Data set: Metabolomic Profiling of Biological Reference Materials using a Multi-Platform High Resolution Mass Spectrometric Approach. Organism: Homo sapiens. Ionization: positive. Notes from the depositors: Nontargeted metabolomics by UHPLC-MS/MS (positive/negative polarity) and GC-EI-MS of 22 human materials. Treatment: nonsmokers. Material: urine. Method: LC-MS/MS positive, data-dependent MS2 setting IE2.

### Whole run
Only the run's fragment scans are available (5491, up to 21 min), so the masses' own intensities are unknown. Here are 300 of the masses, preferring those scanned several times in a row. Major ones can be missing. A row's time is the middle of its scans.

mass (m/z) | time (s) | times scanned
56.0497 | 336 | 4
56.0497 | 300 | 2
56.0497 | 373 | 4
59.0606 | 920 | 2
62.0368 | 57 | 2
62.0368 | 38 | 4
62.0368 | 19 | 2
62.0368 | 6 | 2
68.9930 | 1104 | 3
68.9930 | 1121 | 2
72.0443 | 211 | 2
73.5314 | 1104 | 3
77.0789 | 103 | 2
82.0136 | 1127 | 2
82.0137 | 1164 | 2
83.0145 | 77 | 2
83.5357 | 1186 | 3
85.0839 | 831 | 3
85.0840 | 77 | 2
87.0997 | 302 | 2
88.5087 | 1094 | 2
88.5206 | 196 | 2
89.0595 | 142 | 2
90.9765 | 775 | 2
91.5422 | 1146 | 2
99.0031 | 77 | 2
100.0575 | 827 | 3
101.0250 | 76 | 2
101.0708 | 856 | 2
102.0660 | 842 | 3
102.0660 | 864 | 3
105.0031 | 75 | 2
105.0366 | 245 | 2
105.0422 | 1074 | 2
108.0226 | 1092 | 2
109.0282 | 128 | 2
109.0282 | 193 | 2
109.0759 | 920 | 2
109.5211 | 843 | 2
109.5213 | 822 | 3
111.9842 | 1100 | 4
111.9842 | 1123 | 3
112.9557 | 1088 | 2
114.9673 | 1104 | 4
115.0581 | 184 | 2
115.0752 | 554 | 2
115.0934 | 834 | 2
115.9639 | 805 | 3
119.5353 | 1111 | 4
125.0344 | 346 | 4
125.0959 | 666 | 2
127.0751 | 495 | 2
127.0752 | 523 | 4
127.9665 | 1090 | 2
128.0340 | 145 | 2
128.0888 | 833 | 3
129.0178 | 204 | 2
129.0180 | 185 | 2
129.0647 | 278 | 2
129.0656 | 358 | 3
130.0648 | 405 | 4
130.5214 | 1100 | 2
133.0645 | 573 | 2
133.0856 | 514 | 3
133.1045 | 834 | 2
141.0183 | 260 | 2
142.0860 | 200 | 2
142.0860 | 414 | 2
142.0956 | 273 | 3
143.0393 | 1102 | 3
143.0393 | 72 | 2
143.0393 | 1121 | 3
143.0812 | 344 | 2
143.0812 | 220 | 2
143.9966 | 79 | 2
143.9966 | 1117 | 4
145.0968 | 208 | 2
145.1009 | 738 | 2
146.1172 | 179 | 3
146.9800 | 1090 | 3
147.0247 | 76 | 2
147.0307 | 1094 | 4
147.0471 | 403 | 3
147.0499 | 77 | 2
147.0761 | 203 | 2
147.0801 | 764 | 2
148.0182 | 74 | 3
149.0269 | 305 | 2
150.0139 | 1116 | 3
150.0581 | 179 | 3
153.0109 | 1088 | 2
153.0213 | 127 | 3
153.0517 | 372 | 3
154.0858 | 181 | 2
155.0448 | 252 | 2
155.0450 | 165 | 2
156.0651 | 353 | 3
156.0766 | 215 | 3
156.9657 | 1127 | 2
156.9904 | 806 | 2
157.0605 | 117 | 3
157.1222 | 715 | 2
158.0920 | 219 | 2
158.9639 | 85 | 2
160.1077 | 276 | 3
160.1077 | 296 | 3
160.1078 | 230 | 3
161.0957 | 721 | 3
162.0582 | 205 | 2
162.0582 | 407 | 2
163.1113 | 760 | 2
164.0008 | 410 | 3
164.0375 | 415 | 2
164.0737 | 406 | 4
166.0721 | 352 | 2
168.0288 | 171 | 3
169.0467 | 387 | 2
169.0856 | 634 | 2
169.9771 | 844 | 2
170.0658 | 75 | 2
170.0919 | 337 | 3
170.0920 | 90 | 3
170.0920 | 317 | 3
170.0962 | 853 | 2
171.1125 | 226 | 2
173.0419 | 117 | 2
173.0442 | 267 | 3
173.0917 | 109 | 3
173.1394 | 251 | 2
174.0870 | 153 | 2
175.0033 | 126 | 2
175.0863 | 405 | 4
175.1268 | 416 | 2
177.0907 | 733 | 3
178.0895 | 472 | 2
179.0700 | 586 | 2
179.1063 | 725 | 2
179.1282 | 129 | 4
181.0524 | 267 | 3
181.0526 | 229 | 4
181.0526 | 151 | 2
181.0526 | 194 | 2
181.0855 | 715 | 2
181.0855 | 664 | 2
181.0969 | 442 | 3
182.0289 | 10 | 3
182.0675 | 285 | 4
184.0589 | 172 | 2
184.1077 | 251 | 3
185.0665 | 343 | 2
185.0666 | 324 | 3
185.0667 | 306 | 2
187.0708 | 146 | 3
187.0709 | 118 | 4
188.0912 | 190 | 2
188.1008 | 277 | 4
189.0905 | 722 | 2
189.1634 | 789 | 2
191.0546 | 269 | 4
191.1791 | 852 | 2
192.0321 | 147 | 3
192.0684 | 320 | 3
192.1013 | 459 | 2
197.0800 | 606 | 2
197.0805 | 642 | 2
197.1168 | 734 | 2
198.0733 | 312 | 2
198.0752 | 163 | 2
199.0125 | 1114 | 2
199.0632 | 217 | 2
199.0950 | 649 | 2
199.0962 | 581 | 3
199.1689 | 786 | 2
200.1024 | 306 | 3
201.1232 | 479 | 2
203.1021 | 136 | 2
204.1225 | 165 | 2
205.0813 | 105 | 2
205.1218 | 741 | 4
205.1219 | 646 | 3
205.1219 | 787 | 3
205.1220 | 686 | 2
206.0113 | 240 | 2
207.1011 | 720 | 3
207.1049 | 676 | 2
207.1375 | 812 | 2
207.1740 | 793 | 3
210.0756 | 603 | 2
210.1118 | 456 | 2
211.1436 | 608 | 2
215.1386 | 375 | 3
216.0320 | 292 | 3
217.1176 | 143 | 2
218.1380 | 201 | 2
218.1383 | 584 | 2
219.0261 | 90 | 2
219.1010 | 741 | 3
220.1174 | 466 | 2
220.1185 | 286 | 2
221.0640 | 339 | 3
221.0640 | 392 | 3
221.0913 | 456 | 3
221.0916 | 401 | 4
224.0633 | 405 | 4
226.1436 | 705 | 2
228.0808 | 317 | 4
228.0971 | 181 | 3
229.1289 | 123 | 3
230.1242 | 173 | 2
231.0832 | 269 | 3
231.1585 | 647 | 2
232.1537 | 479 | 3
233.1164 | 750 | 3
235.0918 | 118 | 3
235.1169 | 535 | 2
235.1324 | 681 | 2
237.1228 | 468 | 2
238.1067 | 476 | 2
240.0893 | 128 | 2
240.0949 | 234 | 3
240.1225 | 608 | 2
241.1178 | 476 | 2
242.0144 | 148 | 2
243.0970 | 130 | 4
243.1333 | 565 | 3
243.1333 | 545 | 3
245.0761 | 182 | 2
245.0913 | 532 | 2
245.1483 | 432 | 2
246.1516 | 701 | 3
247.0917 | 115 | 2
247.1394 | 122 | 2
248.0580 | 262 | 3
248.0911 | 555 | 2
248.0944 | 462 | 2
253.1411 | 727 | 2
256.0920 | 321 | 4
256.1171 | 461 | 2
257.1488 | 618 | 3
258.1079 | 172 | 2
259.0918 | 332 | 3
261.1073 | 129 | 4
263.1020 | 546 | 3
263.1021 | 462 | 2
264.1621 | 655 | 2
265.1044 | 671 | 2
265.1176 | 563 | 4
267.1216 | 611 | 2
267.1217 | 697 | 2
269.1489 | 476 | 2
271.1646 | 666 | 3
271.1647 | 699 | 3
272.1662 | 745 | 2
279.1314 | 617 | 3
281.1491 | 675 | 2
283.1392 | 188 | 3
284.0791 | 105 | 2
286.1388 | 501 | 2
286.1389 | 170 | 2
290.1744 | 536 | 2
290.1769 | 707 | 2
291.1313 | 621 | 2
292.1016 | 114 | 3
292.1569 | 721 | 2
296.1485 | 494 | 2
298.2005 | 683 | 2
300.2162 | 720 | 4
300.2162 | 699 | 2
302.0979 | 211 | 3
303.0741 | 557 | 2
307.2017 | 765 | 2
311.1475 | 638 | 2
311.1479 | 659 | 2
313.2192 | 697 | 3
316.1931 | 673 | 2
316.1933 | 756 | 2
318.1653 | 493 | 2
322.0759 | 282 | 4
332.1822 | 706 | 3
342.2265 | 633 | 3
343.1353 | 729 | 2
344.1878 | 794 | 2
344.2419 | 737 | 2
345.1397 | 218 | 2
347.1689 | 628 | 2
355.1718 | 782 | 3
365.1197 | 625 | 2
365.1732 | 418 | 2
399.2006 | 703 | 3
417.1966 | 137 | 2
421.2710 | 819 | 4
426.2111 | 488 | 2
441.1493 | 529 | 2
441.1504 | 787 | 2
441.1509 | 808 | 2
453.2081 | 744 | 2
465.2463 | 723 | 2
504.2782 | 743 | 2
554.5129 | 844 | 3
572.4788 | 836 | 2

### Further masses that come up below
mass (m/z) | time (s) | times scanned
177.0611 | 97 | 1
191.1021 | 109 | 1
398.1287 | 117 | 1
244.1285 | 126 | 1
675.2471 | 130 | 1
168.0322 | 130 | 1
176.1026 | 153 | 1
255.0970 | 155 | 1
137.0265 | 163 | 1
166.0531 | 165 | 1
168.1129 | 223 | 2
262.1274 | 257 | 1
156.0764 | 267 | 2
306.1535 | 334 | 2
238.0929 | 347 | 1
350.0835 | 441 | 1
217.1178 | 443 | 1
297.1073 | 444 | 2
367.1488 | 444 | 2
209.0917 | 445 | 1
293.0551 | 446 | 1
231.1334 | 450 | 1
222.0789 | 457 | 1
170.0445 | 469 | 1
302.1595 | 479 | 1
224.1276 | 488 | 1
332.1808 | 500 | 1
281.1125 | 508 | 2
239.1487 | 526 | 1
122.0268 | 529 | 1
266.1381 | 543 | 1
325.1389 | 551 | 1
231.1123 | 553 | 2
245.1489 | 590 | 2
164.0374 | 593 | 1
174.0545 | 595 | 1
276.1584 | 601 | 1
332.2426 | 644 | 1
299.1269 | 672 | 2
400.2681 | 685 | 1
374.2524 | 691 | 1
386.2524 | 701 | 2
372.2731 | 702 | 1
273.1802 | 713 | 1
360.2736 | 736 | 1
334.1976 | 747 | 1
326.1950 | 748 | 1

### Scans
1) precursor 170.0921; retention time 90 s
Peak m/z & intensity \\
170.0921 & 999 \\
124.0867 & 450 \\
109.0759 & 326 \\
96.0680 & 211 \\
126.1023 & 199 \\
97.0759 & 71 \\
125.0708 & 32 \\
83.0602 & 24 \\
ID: Level 2: 3-methylhistidine | C7H11N3O2 | [M+H]+ | Cn1cncc1CC(N)C(=O)O. Compound class: Carboxylic acids and derivatives.

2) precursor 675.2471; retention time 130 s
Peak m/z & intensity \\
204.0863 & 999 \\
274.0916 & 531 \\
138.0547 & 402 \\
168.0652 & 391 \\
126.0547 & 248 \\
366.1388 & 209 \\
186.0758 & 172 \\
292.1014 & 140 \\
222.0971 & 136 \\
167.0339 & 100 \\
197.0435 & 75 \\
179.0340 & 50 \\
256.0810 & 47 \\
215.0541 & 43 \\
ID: [M+H]+ of C25H42N2O19: 3'-SLN, CC(=O)NC1C(O)OC(CO)C(OC2OC(CO)C(O)C(OC3(C(=O)O)CC(O)C(NC(C)=O)C(C(O)C(O)CO)O3)C2O)C1O, or an isomer much like it.

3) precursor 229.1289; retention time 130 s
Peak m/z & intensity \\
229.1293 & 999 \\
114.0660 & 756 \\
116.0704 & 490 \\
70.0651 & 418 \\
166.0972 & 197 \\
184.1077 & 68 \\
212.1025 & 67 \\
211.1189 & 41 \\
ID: Assigned product ions: 116.0704 C5H10NO2+, 114.0660 C4H8N3O+. C9H16N4O3, seen as [M+H]+. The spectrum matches N(delta)-(5-Methyl-4-oxo-2-imidazolin-2-yl)ornithine, CC1N=C(NCCCC(N)C(=O)O)NC1=O (MSI level 2). Alternative with the same formula: Cc1[nH]c(NCCCC(N)C(=O)O)nc1O. (Organic acids and derivatives / Carboxylic acids and derivatives)

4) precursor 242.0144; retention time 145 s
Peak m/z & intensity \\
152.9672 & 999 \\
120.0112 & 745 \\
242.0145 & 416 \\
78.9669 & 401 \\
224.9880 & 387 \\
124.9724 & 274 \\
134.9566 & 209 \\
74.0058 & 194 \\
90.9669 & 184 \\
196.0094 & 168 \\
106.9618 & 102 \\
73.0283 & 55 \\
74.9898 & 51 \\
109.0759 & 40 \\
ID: Precursor loses NH3 to 224.9880, CH2O2 to 196.0094. Fragments: 224.9880 C6H9O5S2+, 152.9672 C3H5O3S2+, 134.9566 C3H3O2S2+, 124.9724 C2H5O2S2+, 120.0112 C3H6NO2S+, 78.9669 CH3S2+. Likely 3-Mercaptolactate-cysteine disulfide, NC(CSSCC(O)C(=O)O)C(=O)O (C6H11NO5S2, [M+H]+). Likely class: Carboxylic acids and derivatives.
Candidates for C6H11NO5S2 [M+H]+, with the chance of each:
3-Mercaptolactate-cysteine disulfide, NC(CSSCC(O)C(=O)O)C(=O)O, p=75%
other, p=25%

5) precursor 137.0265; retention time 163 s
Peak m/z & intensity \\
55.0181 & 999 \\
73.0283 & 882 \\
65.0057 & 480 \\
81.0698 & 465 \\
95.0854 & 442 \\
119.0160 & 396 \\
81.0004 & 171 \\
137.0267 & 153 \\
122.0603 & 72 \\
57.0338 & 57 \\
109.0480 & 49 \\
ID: Precursor loses H2O to 119.0160. Fragment formulas: 119.0160 C4H7O2S+, 81.0004 CH5O2S+, 73.0283 C3H5O2+, 65.0057 CH5OS+, 57.0338 C3H5O+, 55.0181 C3H3O+. [M+H]+ of C4H8O3S; best candidate, uncertain: 3-methylsulfinylpropanoic acid, C[S+]([O-])CCC(=O)O. Likely class: Sulfoxides.
Candidates for C4H8O3S [M+H]+, with the chance of each:
3-methylsulfinylpropanoic acid, C[S+]([O-])CCC(=O)O, p=69%
other, p=31%

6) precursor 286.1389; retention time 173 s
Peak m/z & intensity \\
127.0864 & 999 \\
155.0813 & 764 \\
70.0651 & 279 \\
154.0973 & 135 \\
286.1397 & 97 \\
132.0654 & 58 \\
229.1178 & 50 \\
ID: Precursor loses C5H8O4 to 154.0973. Assigned product ions: 155.0813 C7H11N2O2+, 154.0973 C7H12N3O+, 127.0864 C6H11N2O+, 70.0651 C4H8N+. [M+H]+ of C12H19N3O5; probably Glycyl-prolyl-hydroxyproline, NCC(=O)N1CCCC1C(=O)N1CC(O)CC1C(=O)O or a near isomer. Likely class: Carboxylic acids and derivatives.

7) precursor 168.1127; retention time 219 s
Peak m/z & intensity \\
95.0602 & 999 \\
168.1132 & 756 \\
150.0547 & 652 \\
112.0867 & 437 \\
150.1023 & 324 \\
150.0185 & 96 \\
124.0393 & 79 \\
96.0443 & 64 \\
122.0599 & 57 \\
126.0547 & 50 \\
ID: Precursor loses H2O to 150.1023. [M+H]+ of C8H13N3O; a weak lead is N-[2-(1H-imidazol-5-yl)ethyl]propanamide, CCC(=O)NCCc1cnc[nH]1 or something close to it. The candidate was generated in silico. Likely class: Azoles.

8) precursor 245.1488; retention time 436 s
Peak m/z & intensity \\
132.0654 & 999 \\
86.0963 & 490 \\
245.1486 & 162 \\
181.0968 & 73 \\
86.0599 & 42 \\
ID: [M+H]+ of C11H20N2O4; probably CC(C)CC(N)C(=O)N1CC(O)CC1C(=O)O or a near isomer. Likely class: Carboxylic acids and derivatives.

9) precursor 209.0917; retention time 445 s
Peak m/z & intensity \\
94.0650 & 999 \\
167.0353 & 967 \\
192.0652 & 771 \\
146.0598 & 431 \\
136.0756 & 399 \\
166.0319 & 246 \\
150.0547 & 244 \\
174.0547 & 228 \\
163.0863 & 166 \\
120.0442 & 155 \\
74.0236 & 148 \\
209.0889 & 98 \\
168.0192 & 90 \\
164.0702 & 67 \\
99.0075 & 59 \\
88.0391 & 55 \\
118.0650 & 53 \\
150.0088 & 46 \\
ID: Peaks explained: 192.0652 C10H10NO3+, 94.0650 C6H8N+. C10H12N2O3, seen as [M+H]+; assigned to Kynurenine, Nc1ccccc1C(=O)CC(N)C(=O)O. Likely class: Organooxygen compounds.
Candidates for C10H12N2O3 [M+H]+, with the chance of each:
Kynurenine, Nc1ccccc1C(=O)CC(N)C(=O)O, p=96%
other, p=4%

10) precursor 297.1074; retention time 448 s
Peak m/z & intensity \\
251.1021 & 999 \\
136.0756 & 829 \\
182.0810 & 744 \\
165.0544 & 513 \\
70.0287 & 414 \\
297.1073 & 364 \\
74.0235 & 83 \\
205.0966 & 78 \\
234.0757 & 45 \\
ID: Precursor loses CH2O2 to 251.1021. [M+H]+ of C13H16N2O6; best candidate, uncertain: NC(CC(=O)NC(Cc1ccc(O)cc1)C(=O)O)C(=O)O.
Candidates for C13H16N2O6 [M+H]+, with the chance of each:
NC(CC(=O)NC(Cc1ccc(O)cc1)C(=O)O)C(=O)O, p=61%
Aspartyltyrosine, NC(CC(=O)O)C(=O)NC(Cc1ccc(O)cc1)C(=O)O, p=9%
other, p=30%

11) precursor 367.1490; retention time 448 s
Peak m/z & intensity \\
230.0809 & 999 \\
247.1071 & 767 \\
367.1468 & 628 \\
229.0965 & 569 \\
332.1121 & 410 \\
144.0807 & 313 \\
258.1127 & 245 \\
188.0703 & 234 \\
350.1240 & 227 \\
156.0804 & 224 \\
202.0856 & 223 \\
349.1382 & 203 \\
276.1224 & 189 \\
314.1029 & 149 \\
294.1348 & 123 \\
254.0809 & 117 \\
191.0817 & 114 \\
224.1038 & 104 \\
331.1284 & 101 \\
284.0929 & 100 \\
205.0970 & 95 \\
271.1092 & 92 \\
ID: [M+H]+ of C17H22N2O7. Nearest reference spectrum Tryptophan 2-C-mannoside, NC(Cc1c(C2OC(CO)C(O)C(O)C2O)[nH]c2ccccc12)C(=O)O; the fit is partial, so an isomer is as likely.

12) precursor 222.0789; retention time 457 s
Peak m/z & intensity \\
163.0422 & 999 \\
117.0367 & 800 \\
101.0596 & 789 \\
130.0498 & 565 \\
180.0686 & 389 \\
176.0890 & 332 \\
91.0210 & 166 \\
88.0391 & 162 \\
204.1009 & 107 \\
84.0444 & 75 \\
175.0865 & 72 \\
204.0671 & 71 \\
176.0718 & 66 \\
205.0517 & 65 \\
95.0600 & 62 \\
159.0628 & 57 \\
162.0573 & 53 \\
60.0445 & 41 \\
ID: Precursor loses C2H2O to 180.0686. Fragments: 180.0686 C6H14NO3S+, 163.0422 C6H11O3S+, 130.0498 C5H8NO3+, 117.0367 C5H9OS+, 101.0596 C5H9O2+, 91.0210 C3H7OS+. [M+H]+ of C8H15NO4S; best candidate, uncertain: N-Acetyl-S- (3-hydroxypropyl)-cysteine, CC(=O)NC(CSCCCO)C(=O)O. Likely class: Carboxylic acids and derivatives.
Candidates for C8H15NO4S [M+H]+, with the chance of each:
N-Acetyl-S- (3-hydroxypropyl)-cysteine, CC(=O)NC(CSCCCO)C(=O)O, p=55%
N-Acetyl-S-(2-hydroxypropyl)-cysteine, CC(=O)NC(CSCC(C)O)C(=O)O, p=3%
other, p=42%

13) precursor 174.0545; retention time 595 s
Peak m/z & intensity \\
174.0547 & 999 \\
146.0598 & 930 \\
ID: Precursor loses CO to 146.0598. [M+H]+ of C10H7NO2; probably 2-quinolinecarboxylic acid, O=C(O)c1ccc2ccccc2n1 or a near isomer.
Candidates for C10H7NO2 [M+H]+, with the chance of each:
2-quinolinecarboxylic acid, O=C(O)c1ccc2ccccc2n1, p=36%
other, p=64%

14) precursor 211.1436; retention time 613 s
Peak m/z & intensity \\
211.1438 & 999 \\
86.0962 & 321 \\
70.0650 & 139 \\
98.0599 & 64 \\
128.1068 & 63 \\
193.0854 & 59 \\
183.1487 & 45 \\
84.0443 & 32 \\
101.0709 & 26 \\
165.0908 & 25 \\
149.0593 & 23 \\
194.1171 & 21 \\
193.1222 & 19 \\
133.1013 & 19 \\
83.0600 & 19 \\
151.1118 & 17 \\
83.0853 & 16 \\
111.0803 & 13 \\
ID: Assigned ions: 183.1487 C10H19N2O+, 98.0599 C5H8NO+, 86.0962 C5H12N+, 70.0650 C4H8N+. Formula C11H18N2O2, ion [M+H]+. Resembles Cyclo(proline-leucine) (CC(C)CC1NC(=O)C2CCCN2C1=O) but not peak for peak; possibly an isomer.

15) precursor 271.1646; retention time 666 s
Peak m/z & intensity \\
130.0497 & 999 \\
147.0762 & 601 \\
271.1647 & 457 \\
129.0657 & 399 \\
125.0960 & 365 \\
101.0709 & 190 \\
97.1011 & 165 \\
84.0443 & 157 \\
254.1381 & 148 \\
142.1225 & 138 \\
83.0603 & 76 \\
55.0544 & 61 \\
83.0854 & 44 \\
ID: Assigned product ions: 147.0762 C5H11N2O3+, 130.0497 C5H8NO3+, 129.0657 C5H9N2O2+. FA 8:1 amide of glutamine, C13H22N2O4, [M+H]+ (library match). Compound class: N-acyl amide.

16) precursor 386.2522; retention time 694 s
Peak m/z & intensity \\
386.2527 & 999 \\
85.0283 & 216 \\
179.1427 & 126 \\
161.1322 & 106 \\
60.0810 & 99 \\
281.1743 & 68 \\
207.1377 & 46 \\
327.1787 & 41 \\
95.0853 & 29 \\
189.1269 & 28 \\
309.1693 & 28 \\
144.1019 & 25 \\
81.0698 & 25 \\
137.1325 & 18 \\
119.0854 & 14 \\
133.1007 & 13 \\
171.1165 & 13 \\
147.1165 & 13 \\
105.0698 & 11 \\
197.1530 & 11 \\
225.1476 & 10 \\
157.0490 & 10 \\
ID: [M+H]+ of CAR 13:2;O2, C20H35NO6 (rule-based lipid annotation).

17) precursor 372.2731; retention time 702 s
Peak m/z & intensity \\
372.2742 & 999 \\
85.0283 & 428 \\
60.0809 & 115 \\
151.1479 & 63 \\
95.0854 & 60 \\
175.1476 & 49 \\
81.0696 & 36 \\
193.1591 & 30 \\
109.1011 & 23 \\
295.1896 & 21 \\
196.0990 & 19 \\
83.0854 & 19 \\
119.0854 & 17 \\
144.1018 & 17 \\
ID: Fragment formulas: 151.1479 C11H19+, 95.0854 C7H11+, 85.0283 C4H5O2+, 60.0809 C3H10N+. acylcarnitine; CAR 13:1;O; C20H37NO5; [M+H]+.

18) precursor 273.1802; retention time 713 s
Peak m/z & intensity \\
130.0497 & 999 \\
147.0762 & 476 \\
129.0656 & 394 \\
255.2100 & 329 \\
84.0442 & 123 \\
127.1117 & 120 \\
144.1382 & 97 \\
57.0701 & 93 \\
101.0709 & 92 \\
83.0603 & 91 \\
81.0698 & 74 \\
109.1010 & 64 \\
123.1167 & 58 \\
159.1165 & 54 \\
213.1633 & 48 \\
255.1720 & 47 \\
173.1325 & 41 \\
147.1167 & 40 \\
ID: Fragment formulas: 147.0762 C5H11N2O3+, 130.0497 C5H8NO3+. [M+H]+ of C13H24N2O4; best candidate, uncertain: N-octanoylglutamine, CCCCCCCC(=O)NC(CCC(N)=O)C(=O)O.
Candidates for C13H24N2O4 [M+H]+, with the chance of each:
N-octanoylglutamine, CCCCCCCC(=O)NC(CCC(N)=O)C(=O)O, p=62%
other, p=38%

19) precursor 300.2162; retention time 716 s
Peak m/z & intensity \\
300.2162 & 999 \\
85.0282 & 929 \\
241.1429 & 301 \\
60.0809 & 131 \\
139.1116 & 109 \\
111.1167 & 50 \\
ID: acylcarnitine; CAR 9:1; C16H29NO4; [M+H]+.

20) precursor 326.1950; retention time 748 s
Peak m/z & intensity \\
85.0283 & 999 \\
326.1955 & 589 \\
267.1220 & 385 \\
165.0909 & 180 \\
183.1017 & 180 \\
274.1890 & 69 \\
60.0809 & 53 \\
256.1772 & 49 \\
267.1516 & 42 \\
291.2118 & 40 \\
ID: [M+H]+ of CAR 10:3;O, C17H27NO5 (rule-based lipid annotation). The places of the oxygens and of any double bond are not determined.

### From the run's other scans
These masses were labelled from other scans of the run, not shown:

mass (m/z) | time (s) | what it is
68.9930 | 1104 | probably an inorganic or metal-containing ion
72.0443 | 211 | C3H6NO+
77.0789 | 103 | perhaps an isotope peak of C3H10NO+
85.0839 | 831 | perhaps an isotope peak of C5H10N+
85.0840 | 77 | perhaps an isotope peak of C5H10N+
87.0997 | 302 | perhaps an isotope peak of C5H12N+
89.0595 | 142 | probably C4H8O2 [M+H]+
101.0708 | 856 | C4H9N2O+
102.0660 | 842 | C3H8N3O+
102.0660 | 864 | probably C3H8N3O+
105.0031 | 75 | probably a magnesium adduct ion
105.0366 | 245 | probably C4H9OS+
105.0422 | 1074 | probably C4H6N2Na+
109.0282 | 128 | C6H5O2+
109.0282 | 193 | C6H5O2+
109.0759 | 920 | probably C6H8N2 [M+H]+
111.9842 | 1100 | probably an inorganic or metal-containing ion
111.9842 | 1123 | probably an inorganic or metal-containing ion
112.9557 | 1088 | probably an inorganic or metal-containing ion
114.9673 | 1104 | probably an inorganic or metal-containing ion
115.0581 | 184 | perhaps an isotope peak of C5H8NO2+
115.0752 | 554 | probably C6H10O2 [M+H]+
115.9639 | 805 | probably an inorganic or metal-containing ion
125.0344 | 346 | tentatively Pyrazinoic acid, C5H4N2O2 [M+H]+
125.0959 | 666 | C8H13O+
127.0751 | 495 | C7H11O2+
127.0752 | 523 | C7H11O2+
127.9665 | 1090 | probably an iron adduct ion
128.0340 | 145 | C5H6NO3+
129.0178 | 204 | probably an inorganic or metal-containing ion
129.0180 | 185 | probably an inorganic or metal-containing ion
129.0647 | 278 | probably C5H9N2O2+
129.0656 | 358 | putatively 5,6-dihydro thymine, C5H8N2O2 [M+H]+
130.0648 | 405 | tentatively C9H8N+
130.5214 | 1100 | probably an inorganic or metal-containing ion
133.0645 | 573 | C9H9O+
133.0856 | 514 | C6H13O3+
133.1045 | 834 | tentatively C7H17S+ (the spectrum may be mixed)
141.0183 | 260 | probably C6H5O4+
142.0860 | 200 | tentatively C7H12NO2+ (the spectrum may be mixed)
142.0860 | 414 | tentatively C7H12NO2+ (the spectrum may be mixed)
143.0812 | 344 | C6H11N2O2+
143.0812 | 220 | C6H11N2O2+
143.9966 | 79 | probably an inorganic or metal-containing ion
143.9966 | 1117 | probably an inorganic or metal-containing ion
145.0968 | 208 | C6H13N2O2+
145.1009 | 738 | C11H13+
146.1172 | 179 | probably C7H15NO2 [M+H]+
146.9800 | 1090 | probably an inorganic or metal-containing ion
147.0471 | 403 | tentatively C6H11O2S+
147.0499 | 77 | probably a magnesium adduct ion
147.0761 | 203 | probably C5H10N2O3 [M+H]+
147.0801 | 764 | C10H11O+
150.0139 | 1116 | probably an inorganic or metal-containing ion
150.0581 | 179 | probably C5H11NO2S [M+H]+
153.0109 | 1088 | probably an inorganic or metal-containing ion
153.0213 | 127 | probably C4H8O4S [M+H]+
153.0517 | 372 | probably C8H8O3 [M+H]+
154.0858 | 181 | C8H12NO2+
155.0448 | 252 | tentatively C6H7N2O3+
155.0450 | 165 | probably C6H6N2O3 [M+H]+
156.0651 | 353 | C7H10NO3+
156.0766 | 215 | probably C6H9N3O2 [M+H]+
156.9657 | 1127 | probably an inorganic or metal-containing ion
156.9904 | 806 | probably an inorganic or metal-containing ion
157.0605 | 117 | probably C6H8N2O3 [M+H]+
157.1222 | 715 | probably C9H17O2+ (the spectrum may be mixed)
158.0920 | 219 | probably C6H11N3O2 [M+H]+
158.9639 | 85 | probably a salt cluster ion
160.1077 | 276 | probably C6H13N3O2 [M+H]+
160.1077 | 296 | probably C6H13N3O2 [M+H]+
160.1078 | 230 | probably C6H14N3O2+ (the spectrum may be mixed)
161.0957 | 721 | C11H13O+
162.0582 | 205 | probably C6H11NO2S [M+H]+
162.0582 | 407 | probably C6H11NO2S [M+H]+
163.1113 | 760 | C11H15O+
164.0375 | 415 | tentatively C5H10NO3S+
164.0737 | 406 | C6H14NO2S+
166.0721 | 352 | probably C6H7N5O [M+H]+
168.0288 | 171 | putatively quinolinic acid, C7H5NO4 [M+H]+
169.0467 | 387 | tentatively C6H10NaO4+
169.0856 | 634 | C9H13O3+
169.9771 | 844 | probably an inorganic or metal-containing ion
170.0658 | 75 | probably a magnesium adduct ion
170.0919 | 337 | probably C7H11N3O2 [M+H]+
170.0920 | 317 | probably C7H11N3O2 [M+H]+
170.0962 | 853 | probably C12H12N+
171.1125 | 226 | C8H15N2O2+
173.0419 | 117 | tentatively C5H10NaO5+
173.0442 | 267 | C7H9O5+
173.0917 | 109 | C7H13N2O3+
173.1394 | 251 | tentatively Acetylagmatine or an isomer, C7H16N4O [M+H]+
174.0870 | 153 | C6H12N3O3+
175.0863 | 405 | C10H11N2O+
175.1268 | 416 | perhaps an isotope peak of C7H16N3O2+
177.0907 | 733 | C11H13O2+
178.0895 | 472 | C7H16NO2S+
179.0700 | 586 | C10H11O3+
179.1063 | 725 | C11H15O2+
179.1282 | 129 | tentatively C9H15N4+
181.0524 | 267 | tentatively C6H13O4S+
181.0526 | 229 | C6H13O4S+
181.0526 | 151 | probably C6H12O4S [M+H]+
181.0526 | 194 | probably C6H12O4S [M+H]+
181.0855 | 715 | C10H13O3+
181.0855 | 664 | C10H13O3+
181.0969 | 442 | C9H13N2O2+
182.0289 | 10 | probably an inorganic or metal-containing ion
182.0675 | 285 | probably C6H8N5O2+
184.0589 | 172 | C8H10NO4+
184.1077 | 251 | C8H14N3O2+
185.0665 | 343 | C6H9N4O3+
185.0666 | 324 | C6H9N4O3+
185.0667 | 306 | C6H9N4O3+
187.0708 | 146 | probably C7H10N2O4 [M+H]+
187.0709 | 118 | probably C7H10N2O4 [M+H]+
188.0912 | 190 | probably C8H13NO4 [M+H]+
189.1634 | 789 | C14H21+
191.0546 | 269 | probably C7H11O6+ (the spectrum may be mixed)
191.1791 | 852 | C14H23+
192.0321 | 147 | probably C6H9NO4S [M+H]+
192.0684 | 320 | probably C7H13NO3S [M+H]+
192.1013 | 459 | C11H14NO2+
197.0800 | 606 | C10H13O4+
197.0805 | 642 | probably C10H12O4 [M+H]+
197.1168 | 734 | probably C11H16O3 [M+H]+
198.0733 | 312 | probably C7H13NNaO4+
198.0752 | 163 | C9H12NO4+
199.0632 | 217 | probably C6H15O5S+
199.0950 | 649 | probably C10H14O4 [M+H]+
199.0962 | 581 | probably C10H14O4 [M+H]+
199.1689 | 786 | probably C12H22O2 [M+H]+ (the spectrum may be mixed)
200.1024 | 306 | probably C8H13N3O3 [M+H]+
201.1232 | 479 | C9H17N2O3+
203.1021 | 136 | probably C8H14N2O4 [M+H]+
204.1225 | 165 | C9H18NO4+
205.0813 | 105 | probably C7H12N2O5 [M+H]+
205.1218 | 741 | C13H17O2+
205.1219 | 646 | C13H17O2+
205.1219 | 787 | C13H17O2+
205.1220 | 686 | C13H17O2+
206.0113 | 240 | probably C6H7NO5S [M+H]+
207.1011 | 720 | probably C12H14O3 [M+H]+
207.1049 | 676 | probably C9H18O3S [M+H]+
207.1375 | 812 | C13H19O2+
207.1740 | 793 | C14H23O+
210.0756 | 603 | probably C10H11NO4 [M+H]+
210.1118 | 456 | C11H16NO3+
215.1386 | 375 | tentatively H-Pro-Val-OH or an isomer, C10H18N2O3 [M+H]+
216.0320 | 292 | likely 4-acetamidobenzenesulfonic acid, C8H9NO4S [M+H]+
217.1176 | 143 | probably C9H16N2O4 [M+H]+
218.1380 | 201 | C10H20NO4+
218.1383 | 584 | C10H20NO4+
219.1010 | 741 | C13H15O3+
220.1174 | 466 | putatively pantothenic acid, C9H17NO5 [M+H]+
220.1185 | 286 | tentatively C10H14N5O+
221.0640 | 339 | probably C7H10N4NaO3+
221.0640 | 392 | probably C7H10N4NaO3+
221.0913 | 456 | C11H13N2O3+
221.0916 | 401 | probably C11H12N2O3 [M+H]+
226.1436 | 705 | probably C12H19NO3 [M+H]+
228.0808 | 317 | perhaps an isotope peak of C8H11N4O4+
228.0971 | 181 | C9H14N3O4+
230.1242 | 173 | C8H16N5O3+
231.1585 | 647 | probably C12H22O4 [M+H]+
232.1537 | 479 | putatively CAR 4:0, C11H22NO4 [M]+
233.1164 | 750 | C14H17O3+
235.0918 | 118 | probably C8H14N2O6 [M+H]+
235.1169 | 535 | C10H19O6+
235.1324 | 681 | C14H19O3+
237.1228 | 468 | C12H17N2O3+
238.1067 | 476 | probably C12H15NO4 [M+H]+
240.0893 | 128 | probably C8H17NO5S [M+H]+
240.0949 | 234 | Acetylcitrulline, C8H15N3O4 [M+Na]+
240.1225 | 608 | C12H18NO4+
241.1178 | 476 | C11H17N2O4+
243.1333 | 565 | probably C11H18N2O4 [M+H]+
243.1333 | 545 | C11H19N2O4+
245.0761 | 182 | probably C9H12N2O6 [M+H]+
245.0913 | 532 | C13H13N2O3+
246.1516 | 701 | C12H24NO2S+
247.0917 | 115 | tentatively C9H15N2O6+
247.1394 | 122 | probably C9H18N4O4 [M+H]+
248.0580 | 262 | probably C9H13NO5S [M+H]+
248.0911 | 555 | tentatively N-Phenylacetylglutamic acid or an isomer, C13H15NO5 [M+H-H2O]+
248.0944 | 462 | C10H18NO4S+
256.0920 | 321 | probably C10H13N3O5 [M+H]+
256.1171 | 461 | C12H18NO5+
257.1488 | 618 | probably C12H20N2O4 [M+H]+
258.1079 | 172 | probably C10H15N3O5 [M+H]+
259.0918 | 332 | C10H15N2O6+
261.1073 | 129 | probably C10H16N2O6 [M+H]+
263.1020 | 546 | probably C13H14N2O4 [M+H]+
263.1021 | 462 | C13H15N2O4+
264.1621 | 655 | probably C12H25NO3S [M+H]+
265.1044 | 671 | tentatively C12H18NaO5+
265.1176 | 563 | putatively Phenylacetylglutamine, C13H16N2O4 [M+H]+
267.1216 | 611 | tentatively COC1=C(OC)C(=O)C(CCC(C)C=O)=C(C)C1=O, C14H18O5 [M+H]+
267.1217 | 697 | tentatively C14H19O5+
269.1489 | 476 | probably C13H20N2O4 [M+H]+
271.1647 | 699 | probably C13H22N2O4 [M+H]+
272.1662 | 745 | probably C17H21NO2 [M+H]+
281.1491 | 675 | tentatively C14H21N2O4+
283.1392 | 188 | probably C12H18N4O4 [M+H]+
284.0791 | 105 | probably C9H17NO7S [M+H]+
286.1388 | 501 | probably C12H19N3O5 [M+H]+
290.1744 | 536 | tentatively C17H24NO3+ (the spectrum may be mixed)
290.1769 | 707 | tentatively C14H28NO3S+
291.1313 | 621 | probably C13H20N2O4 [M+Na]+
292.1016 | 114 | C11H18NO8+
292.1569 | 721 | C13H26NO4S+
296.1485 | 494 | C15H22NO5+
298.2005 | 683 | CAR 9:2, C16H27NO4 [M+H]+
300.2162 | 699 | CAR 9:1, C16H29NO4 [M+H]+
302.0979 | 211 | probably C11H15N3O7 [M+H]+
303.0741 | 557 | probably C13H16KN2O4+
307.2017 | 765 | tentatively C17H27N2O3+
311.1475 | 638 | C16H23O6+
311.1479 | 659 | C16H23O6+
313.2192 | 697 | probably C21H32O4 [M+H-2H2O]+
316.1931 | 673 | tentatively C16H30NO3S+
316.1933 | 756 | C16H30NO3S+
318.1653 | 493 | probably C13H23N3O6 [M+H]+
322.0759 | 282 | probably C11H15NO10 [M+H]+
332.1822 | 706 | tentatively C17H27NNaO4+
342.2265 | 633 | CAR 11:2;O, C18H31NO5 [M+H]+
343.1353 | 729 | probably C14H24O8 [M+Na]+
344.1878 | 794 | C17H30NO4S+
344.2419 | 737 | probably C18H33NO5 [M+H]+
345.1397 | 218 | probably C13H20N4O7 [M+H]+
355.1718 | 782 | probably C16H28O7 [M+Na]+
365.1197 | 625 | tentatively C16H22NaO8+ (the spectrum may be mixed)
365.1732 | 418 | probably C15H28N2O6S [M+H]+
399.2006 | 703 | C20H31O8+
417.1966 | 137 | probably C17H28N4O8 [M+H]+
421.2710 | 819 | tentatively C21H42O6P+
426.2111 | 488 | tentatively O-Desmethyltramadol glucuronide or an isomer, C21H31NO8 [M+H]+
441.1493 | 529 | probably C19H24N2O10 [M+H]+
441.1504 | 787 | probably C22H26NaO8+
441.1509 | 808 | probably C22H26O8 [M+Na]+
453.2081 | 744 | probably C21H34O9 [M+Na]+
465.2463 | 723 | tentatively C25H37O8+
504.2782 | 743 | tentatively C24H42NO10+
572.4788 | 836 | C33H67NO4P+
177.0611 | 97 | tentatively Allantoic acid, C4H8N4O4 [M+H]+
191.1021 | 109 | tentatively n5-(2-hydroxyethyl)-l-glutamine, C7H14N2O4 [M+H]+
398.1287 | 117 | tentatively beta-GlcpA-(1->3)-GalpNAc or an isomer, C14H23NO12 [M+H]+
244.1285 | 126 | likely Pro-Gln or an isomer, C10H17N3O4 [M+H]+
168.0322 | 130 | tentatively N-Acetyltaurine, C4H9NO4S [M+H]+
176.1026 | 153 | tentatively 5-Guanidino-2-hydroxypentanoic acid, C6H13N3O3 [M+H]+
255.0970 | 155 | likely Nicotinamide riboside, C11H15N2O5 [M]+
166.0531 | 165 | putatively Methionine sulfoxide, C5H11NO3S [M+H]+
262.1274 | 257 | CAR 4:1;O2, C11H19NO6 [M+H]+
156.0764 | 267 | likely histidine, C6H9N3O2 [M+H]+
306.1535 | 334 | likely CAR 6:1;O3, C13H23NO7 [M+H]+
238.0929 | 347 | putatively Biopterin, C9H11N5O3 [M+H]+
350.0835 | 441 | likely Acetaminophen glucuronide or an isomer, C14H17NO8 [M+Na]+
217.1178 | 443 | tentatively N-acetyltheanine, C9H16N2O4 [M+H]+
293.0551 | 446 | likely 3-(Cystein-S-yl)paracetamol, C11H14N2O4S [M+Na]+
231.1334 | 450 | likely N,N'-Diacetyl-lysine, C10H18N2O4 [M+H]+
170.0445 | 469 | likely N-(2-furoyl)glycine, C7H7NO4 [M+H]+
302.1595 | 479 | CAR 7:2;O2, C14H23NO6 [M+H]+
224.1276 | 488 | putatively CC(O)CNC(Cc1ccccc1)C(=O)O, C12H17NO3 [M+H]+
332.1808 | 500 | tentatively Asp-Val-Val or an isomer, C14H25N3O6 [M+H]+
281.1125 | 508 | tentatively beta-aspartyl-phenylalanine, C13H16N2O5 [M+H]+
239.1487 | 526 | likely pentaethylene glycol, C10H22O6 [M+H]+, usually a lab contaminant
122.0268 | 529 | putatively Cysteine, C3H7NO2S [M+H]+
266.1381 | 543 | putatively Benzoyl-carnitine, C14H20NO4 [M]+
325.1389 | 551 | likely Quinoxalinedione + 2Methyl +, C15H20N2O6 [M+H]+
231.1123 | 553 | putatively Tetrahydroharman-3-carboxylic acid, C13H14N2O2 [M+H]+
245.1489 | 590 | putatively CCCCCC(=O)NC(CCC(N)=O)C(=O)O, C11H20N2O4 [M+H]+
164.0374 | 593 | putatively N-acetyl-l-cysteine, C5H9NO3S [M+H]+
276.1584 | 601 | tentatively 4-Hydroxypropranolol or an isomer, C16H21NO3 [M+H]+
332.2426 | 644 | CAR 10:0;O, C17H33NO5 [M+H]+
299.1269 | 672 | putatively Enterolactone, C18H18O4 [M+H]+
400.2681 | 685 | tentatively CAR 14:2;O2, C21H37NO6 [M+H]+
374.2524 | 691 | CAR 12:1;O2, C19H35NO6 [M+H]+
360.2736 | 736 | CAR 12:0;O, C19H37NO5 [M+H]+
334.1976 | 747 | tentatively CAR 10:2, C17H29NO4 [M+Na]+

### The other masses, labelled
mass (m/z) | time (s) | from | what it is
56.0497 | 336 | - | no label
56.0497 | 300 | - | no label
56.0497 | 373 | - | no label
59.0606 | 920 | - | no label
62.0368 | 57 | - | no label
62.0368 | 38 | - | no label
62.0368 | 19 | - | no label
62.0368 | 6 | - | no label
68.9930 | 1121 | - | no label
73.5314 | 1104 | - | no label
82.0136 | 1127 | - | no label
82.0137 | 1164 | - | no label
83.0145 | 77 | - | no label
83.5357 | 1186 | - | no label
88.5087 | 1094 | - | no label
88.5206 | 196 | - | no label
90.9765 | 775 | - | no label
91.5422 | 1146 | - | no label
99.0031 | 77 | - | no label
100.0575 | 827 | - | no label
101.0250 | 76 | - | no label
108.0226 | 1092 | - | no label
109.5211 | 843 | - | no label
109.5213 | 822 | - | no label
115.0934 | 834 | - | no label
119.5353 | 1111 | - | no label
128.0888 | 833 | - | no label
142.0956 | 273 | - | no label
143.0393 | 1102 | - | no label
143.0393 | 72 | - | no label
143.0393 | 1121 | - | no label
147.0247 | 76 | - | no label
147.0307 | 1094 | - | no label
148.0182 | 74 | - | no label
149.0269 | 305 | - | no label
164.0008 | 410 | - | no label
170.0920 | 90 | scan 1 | putatively 3-methylhistidine, C7H11N3O2 [M+H]+
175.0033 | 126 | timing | probably [M+Na]+ of the molecule that gives 153.0213 (C4H8O4S)
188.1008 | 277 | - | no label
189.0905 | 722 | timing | probably [M+H-H2O]+ of the molecule that gives 207.1011 (C12H14O3)
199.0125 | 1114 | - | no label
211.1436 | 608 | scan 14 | tentatively Cyclo(proline-leucine) or an isomer, C11H18N2O2 [M+H]+
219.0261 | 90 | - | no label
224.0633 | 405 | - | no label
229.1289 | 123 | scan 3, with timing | putatively N(delta)-(5-Methyl-4-oxo-2-imidazolin-2-yl)ornithine or an isomer, C9H16N4O3 [M+H]+, though it may just be [M+H-H2O]+ of the molecule that gives 247.1394 (C9H18N4O4)
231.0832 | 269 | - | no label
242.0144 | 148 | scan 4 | likely 3-Mercaptolactate-cysteine disulfide, C6H11NO5S2 [M+H]+
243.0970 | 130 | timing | probably [M+H-H2O]+ of the molecule that gives 261.1073 (C10H16N2O6)
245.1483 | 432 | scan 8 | likely CC(C)CC(N)C(=O)N1CC(O)CC1C(=O)O or an isomer, C11H20N2O4 [M+H]+
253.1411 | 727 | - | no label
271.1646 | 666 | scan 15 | putatively FA 8:1 amide of glutamine, C13H22N2O4 [M+H]+
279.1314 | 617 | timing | probably [M+Na]+ of the molecule that gives 257.1488 (C12H20N2O4)
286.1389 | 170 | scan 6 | likely Glycyl-prolyl-hydroxyproline or an isomer, C12H19N3O5 [M+H]+
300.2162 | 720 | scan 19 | CAR 9:1, C16H29NO4 [M+H]+
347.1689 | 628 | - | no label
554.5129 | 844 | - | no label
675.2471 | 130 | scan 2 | 3'-SLN or an isomer, C25H42N2O19 [M+H]+
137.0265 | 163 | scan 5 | tentatively 3-methylsulfinylpropanoic acid, C4H8O3S [M+H]+
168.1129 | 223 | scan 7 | tentatively N-[2-(1H-imidazol-5-yl)ethyl]propanamide or an isomer, C8H13N3O [M+H]+
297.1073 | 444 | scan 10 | tentatively NC(CC(=O)NC(Cc1ccc(O)cc1)C(=O)O)C(=O)O, C13H16N2O6 [M+H]+
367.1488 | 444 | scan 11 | tentatively Tryptophan 2-C-mannoside or an isomer, C17H22N2O7 [M+H]+
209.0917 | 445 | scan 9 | Kynurenine, C10H12N2O3 [M+H]+
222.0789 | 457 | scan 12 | tentatively N-Acetyl-S- (3-hydroxypropyl)-cysteine, C8H15NO4S [M+H]+
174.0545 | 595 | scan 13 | likely 2-quinolinecarboxylic acid or an isomer, C10H7NO2 [M+H]+
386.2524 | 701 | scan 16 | CAR 13:2;O2, C20H35NO6 [M+H]+
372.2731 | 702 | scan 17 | CAR 13:1;O, C20H37NO5 [M+H]+
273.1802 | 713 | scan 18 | tentatively N-octanoylglutamine, C13H24N2O4 [M+H]+
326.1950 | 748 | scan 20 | CAR 10:3;O, C17H27NO5 [M+H]+

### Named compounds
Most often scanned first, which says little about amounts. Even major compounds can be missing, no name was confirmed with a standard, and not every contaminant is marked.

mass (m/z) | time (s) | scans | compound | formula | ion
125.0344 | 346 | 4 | tentatively Pyrazinoic acid | C5H4N2O2 | [M+H]+
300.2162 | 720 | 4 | CAR 9:1 | C16H29NO4 | [M+H]+
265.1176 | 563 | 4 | putatively Phenylacetylglutamine | C13H16N2O4 | [M+H]+
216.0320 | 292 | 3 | likely 4-acetamidobenzenesulfonic acid | C8H9NO4S | [M+H]+
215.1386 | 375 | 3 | tentatively H-Pro-Val-OH or an isomer | C10H18N2O3 | [M+H]+
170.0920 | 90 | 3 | putatively 3-methylhistidine | C7H11N3O2 | [M+H]+
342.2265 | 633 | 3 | CAR 11:2;O | C18H31NO5 | [M+H]+
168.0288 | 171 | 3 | putatively quinolinic acid | C7H5NO4 | [M+H]+
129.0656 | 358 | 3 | putatively 5,6-dihydro thymine | C5H8N2O2 | [M+H]+
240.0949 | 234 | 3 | Acetylcitrulline | C8H15N3O4 | [M+Na]+
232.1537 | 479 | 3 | putatively CAR 4:0 | C11H22NO4 | [M]+
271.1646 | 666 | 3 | putatively FA 8:1 amide of glutamine | C13H22N2O4 | [M+H]+
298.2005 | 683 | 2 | CAR 9:2 | C16H27NO4 | [M+H]+
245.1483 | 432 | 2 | likely CC(C)CC(N)C(=O)N1CC(O)CC1C(=O)O or an isomer | C11H20N2O4 | [M+H]+
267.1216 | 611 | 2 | tentatively COC1=C(OC)C(=O)C(CCC(C)C=O)=C(C)C1=O | C14H18O5 | [M+H]+
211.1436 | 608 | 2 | tentatively Cyclo(proline-leucine) or an isomer | C11H18N2O2 | [M+H]+
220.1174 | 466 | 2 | putatively pantothenic acid | C9H17NO5 | [M+H]+
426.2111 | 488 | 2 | tentatively O-Desmethyltramadol glucuronide or an isomer | C21H31NO8 | [M+H]+
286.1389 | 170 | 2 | likely Glycyl-prolyl-hydroxyproline or an isomer | C12H19N3O5 | [M+H]+
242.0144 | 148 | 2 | likely 3-Mercaptolactate-cysteine disulfide | C6H11NO5S2 | [M+H]+
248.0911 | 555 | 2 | tentatively N-Phenylacetylglutamic acid or an isomer | C13H15NO5 | [M+H-H2O]+
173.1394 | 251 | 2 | tentatively Acetylagmatine or an isomer | C7H16N4O | [M+H]+
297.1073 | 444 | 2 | tentatively NC(CC(=O)NC(Cc1ccc(O)cc1)C(=O)O)C(=O)O | C13H16N2O6 | [M+H]+
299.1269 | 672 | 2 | putatively Enterolactone | C18H18O4 | [M+H]+
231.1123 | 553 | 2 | putatively Tetrahydroharman-3-carboxylic acid | C13H14N2O2 | [M+H]+
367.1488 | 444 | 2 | tentatively Tryptophan 2-C-mannoside or an isomer | C17H22N2O7 | [M+H]+
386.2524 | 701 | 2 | CAR 13:2;O2 | C20H35NO6 | [M+H]+
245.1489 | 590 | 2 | putatively CCCCCC(=O)NC(CCC(N)=O)C(=O)O | C11H20N2O4 | [M+H]+
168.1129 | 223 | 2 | tentatively N-[2-(1H-imidazol-5-yl)ethyl]propanamide or an isomer | C8H13N3O | [M+H]+
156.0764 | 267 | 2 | likely histidine | C6H9N3O2 | [M+H]+
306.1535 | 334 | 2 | likely CAR 6:1;O3 | C13H23NO7 | [M+H]+
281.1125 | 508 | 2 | tentatively beta-aspartyl-phenylalanine | C13H16N2O5 | [M+H]+
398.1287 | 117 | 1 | tentatively beta-GlcpA-(1->3)-GalpNAc or an isomer | C14H23NO12 | [M+H]+
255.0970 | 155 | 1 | likely Nicotinamide riboside | C11H15N2O5 | [M]+
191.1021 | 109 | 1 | tentatively n5-(2-hydroxyethyl)-l-glutamine | C7H14N2O4 | [M+H]+
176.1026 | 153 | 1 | tentatively 5-Guanidino-2-hydroxypentanoic acid | C6H13N3O3 | [M+H]+
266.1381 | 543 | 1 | putatively Benzoyl-carnitine | C14H20NO4 | [M]+
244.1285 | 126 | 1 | likely Pro-Gln or an isomer | C10H17N3O4 | [M+H]+
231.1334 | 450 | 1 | likely N,N'-Diacetyl-lysine | C10H18N2O4 | [M+H]+
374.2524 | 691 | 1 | CAR 12:1;O2 | C19H35NO6 | [M+H]+
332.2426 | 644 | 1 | CAR 10:0;O | C17H33NO5 | [M+H]+
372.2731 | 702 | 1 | CAR 13:1;O | C20H37NO5 | [M+H]+
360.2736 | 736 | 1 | CAR 12:0;O | C19H37NO5 | [M+H]+
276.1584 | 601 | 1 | tentatively 4-Hydroxypropranolol or an isomer | C16H21NO3 | [M+H]+
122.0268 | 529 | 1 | putatively Cysteine | C3H7NO2S | [M+H]+
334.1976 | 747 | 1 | tentatively CAR 10:2 | C17H29NO4 | [M+Na]+
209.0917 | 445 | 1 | Kynurenine | C10H12N2O3 | [M+H]+
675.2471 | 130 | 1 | 3'-SLN or an isomer | C25H42N2O19 | [M+H]+
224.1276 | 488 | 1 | putatively CC(O)CNC(Cc1ccccc1)C(=O)O | C12H17NO3 | [M+H]+
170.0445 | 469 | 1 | likely N-(2-furoyl)glycine | C7H7NO4 | [M+H]+
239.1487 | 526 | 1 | likely pentaethylene glycol, usually a lab contaminant | C10H22O6 | [M+H]+
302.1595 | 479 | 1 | CAR 7:2;O2 | C14H23NO6 | [M+H]+
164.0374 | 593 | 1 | putatively N-acetyl-l-cysteine | C5H9NO3S | [M+H]+
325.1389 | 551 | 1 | likely Quinoxalinedione + 2Methyl + | C15H20N2O6 | [M+H]+
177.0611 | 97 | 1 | tentatively Allantoic acid | C4H8N4O4 | [M+H]+
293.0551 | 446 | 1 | likely 3-(Cystein-S-yl)paracetamol | C11H14N2O4S | [M+Na]+
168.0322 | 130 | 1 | tentatively N-Acetyltaurine | C4H9NO4S | [M+H]+
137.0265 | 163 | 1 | tentatively 3-methylsulfinylpropanoic acid | C4H8O3S | [M+H]+
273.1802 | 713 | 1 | tentatively N-octanoylglutamine | C13H24N2O4 | [M+H]+
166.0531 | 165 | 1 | putatively Methionine sulfoxide | C5H11NO3S | [M+H]+
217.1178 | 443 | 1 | tentatively N-acetyltheanine | C9H16N2O4 | [M+H]+
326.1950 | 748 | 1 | CAR 10:3;O | C17H27NO5 | [M+H]+
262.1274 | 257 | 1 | CAR 4:1;O2 | C11H19NO6 | [M+H]+
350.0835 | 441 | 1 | likely Acetaminophen glucuronide or an isomer | C14H17NO8 | [M+Na]+
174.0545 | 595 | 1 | likely 2-quinolinecarboxylic acid or an isomer | C10H7NO2 | [M+H]+
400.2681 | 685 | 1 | tentatively CAR 14:2;O2 | C21H37NO6 | [M+H]+
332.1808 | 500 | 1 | tentatively Asp-Val-Val or an isomer | C14H25N3O6 | [M+H]+
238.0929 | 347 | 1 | putatively Biopterin | C9H11N5O3 | [M+H]+
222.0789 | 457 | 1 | tentatively N-Acetyl-S- (3-hydroxypropyl)-cysteine | C8H15NO4S | [M+H]+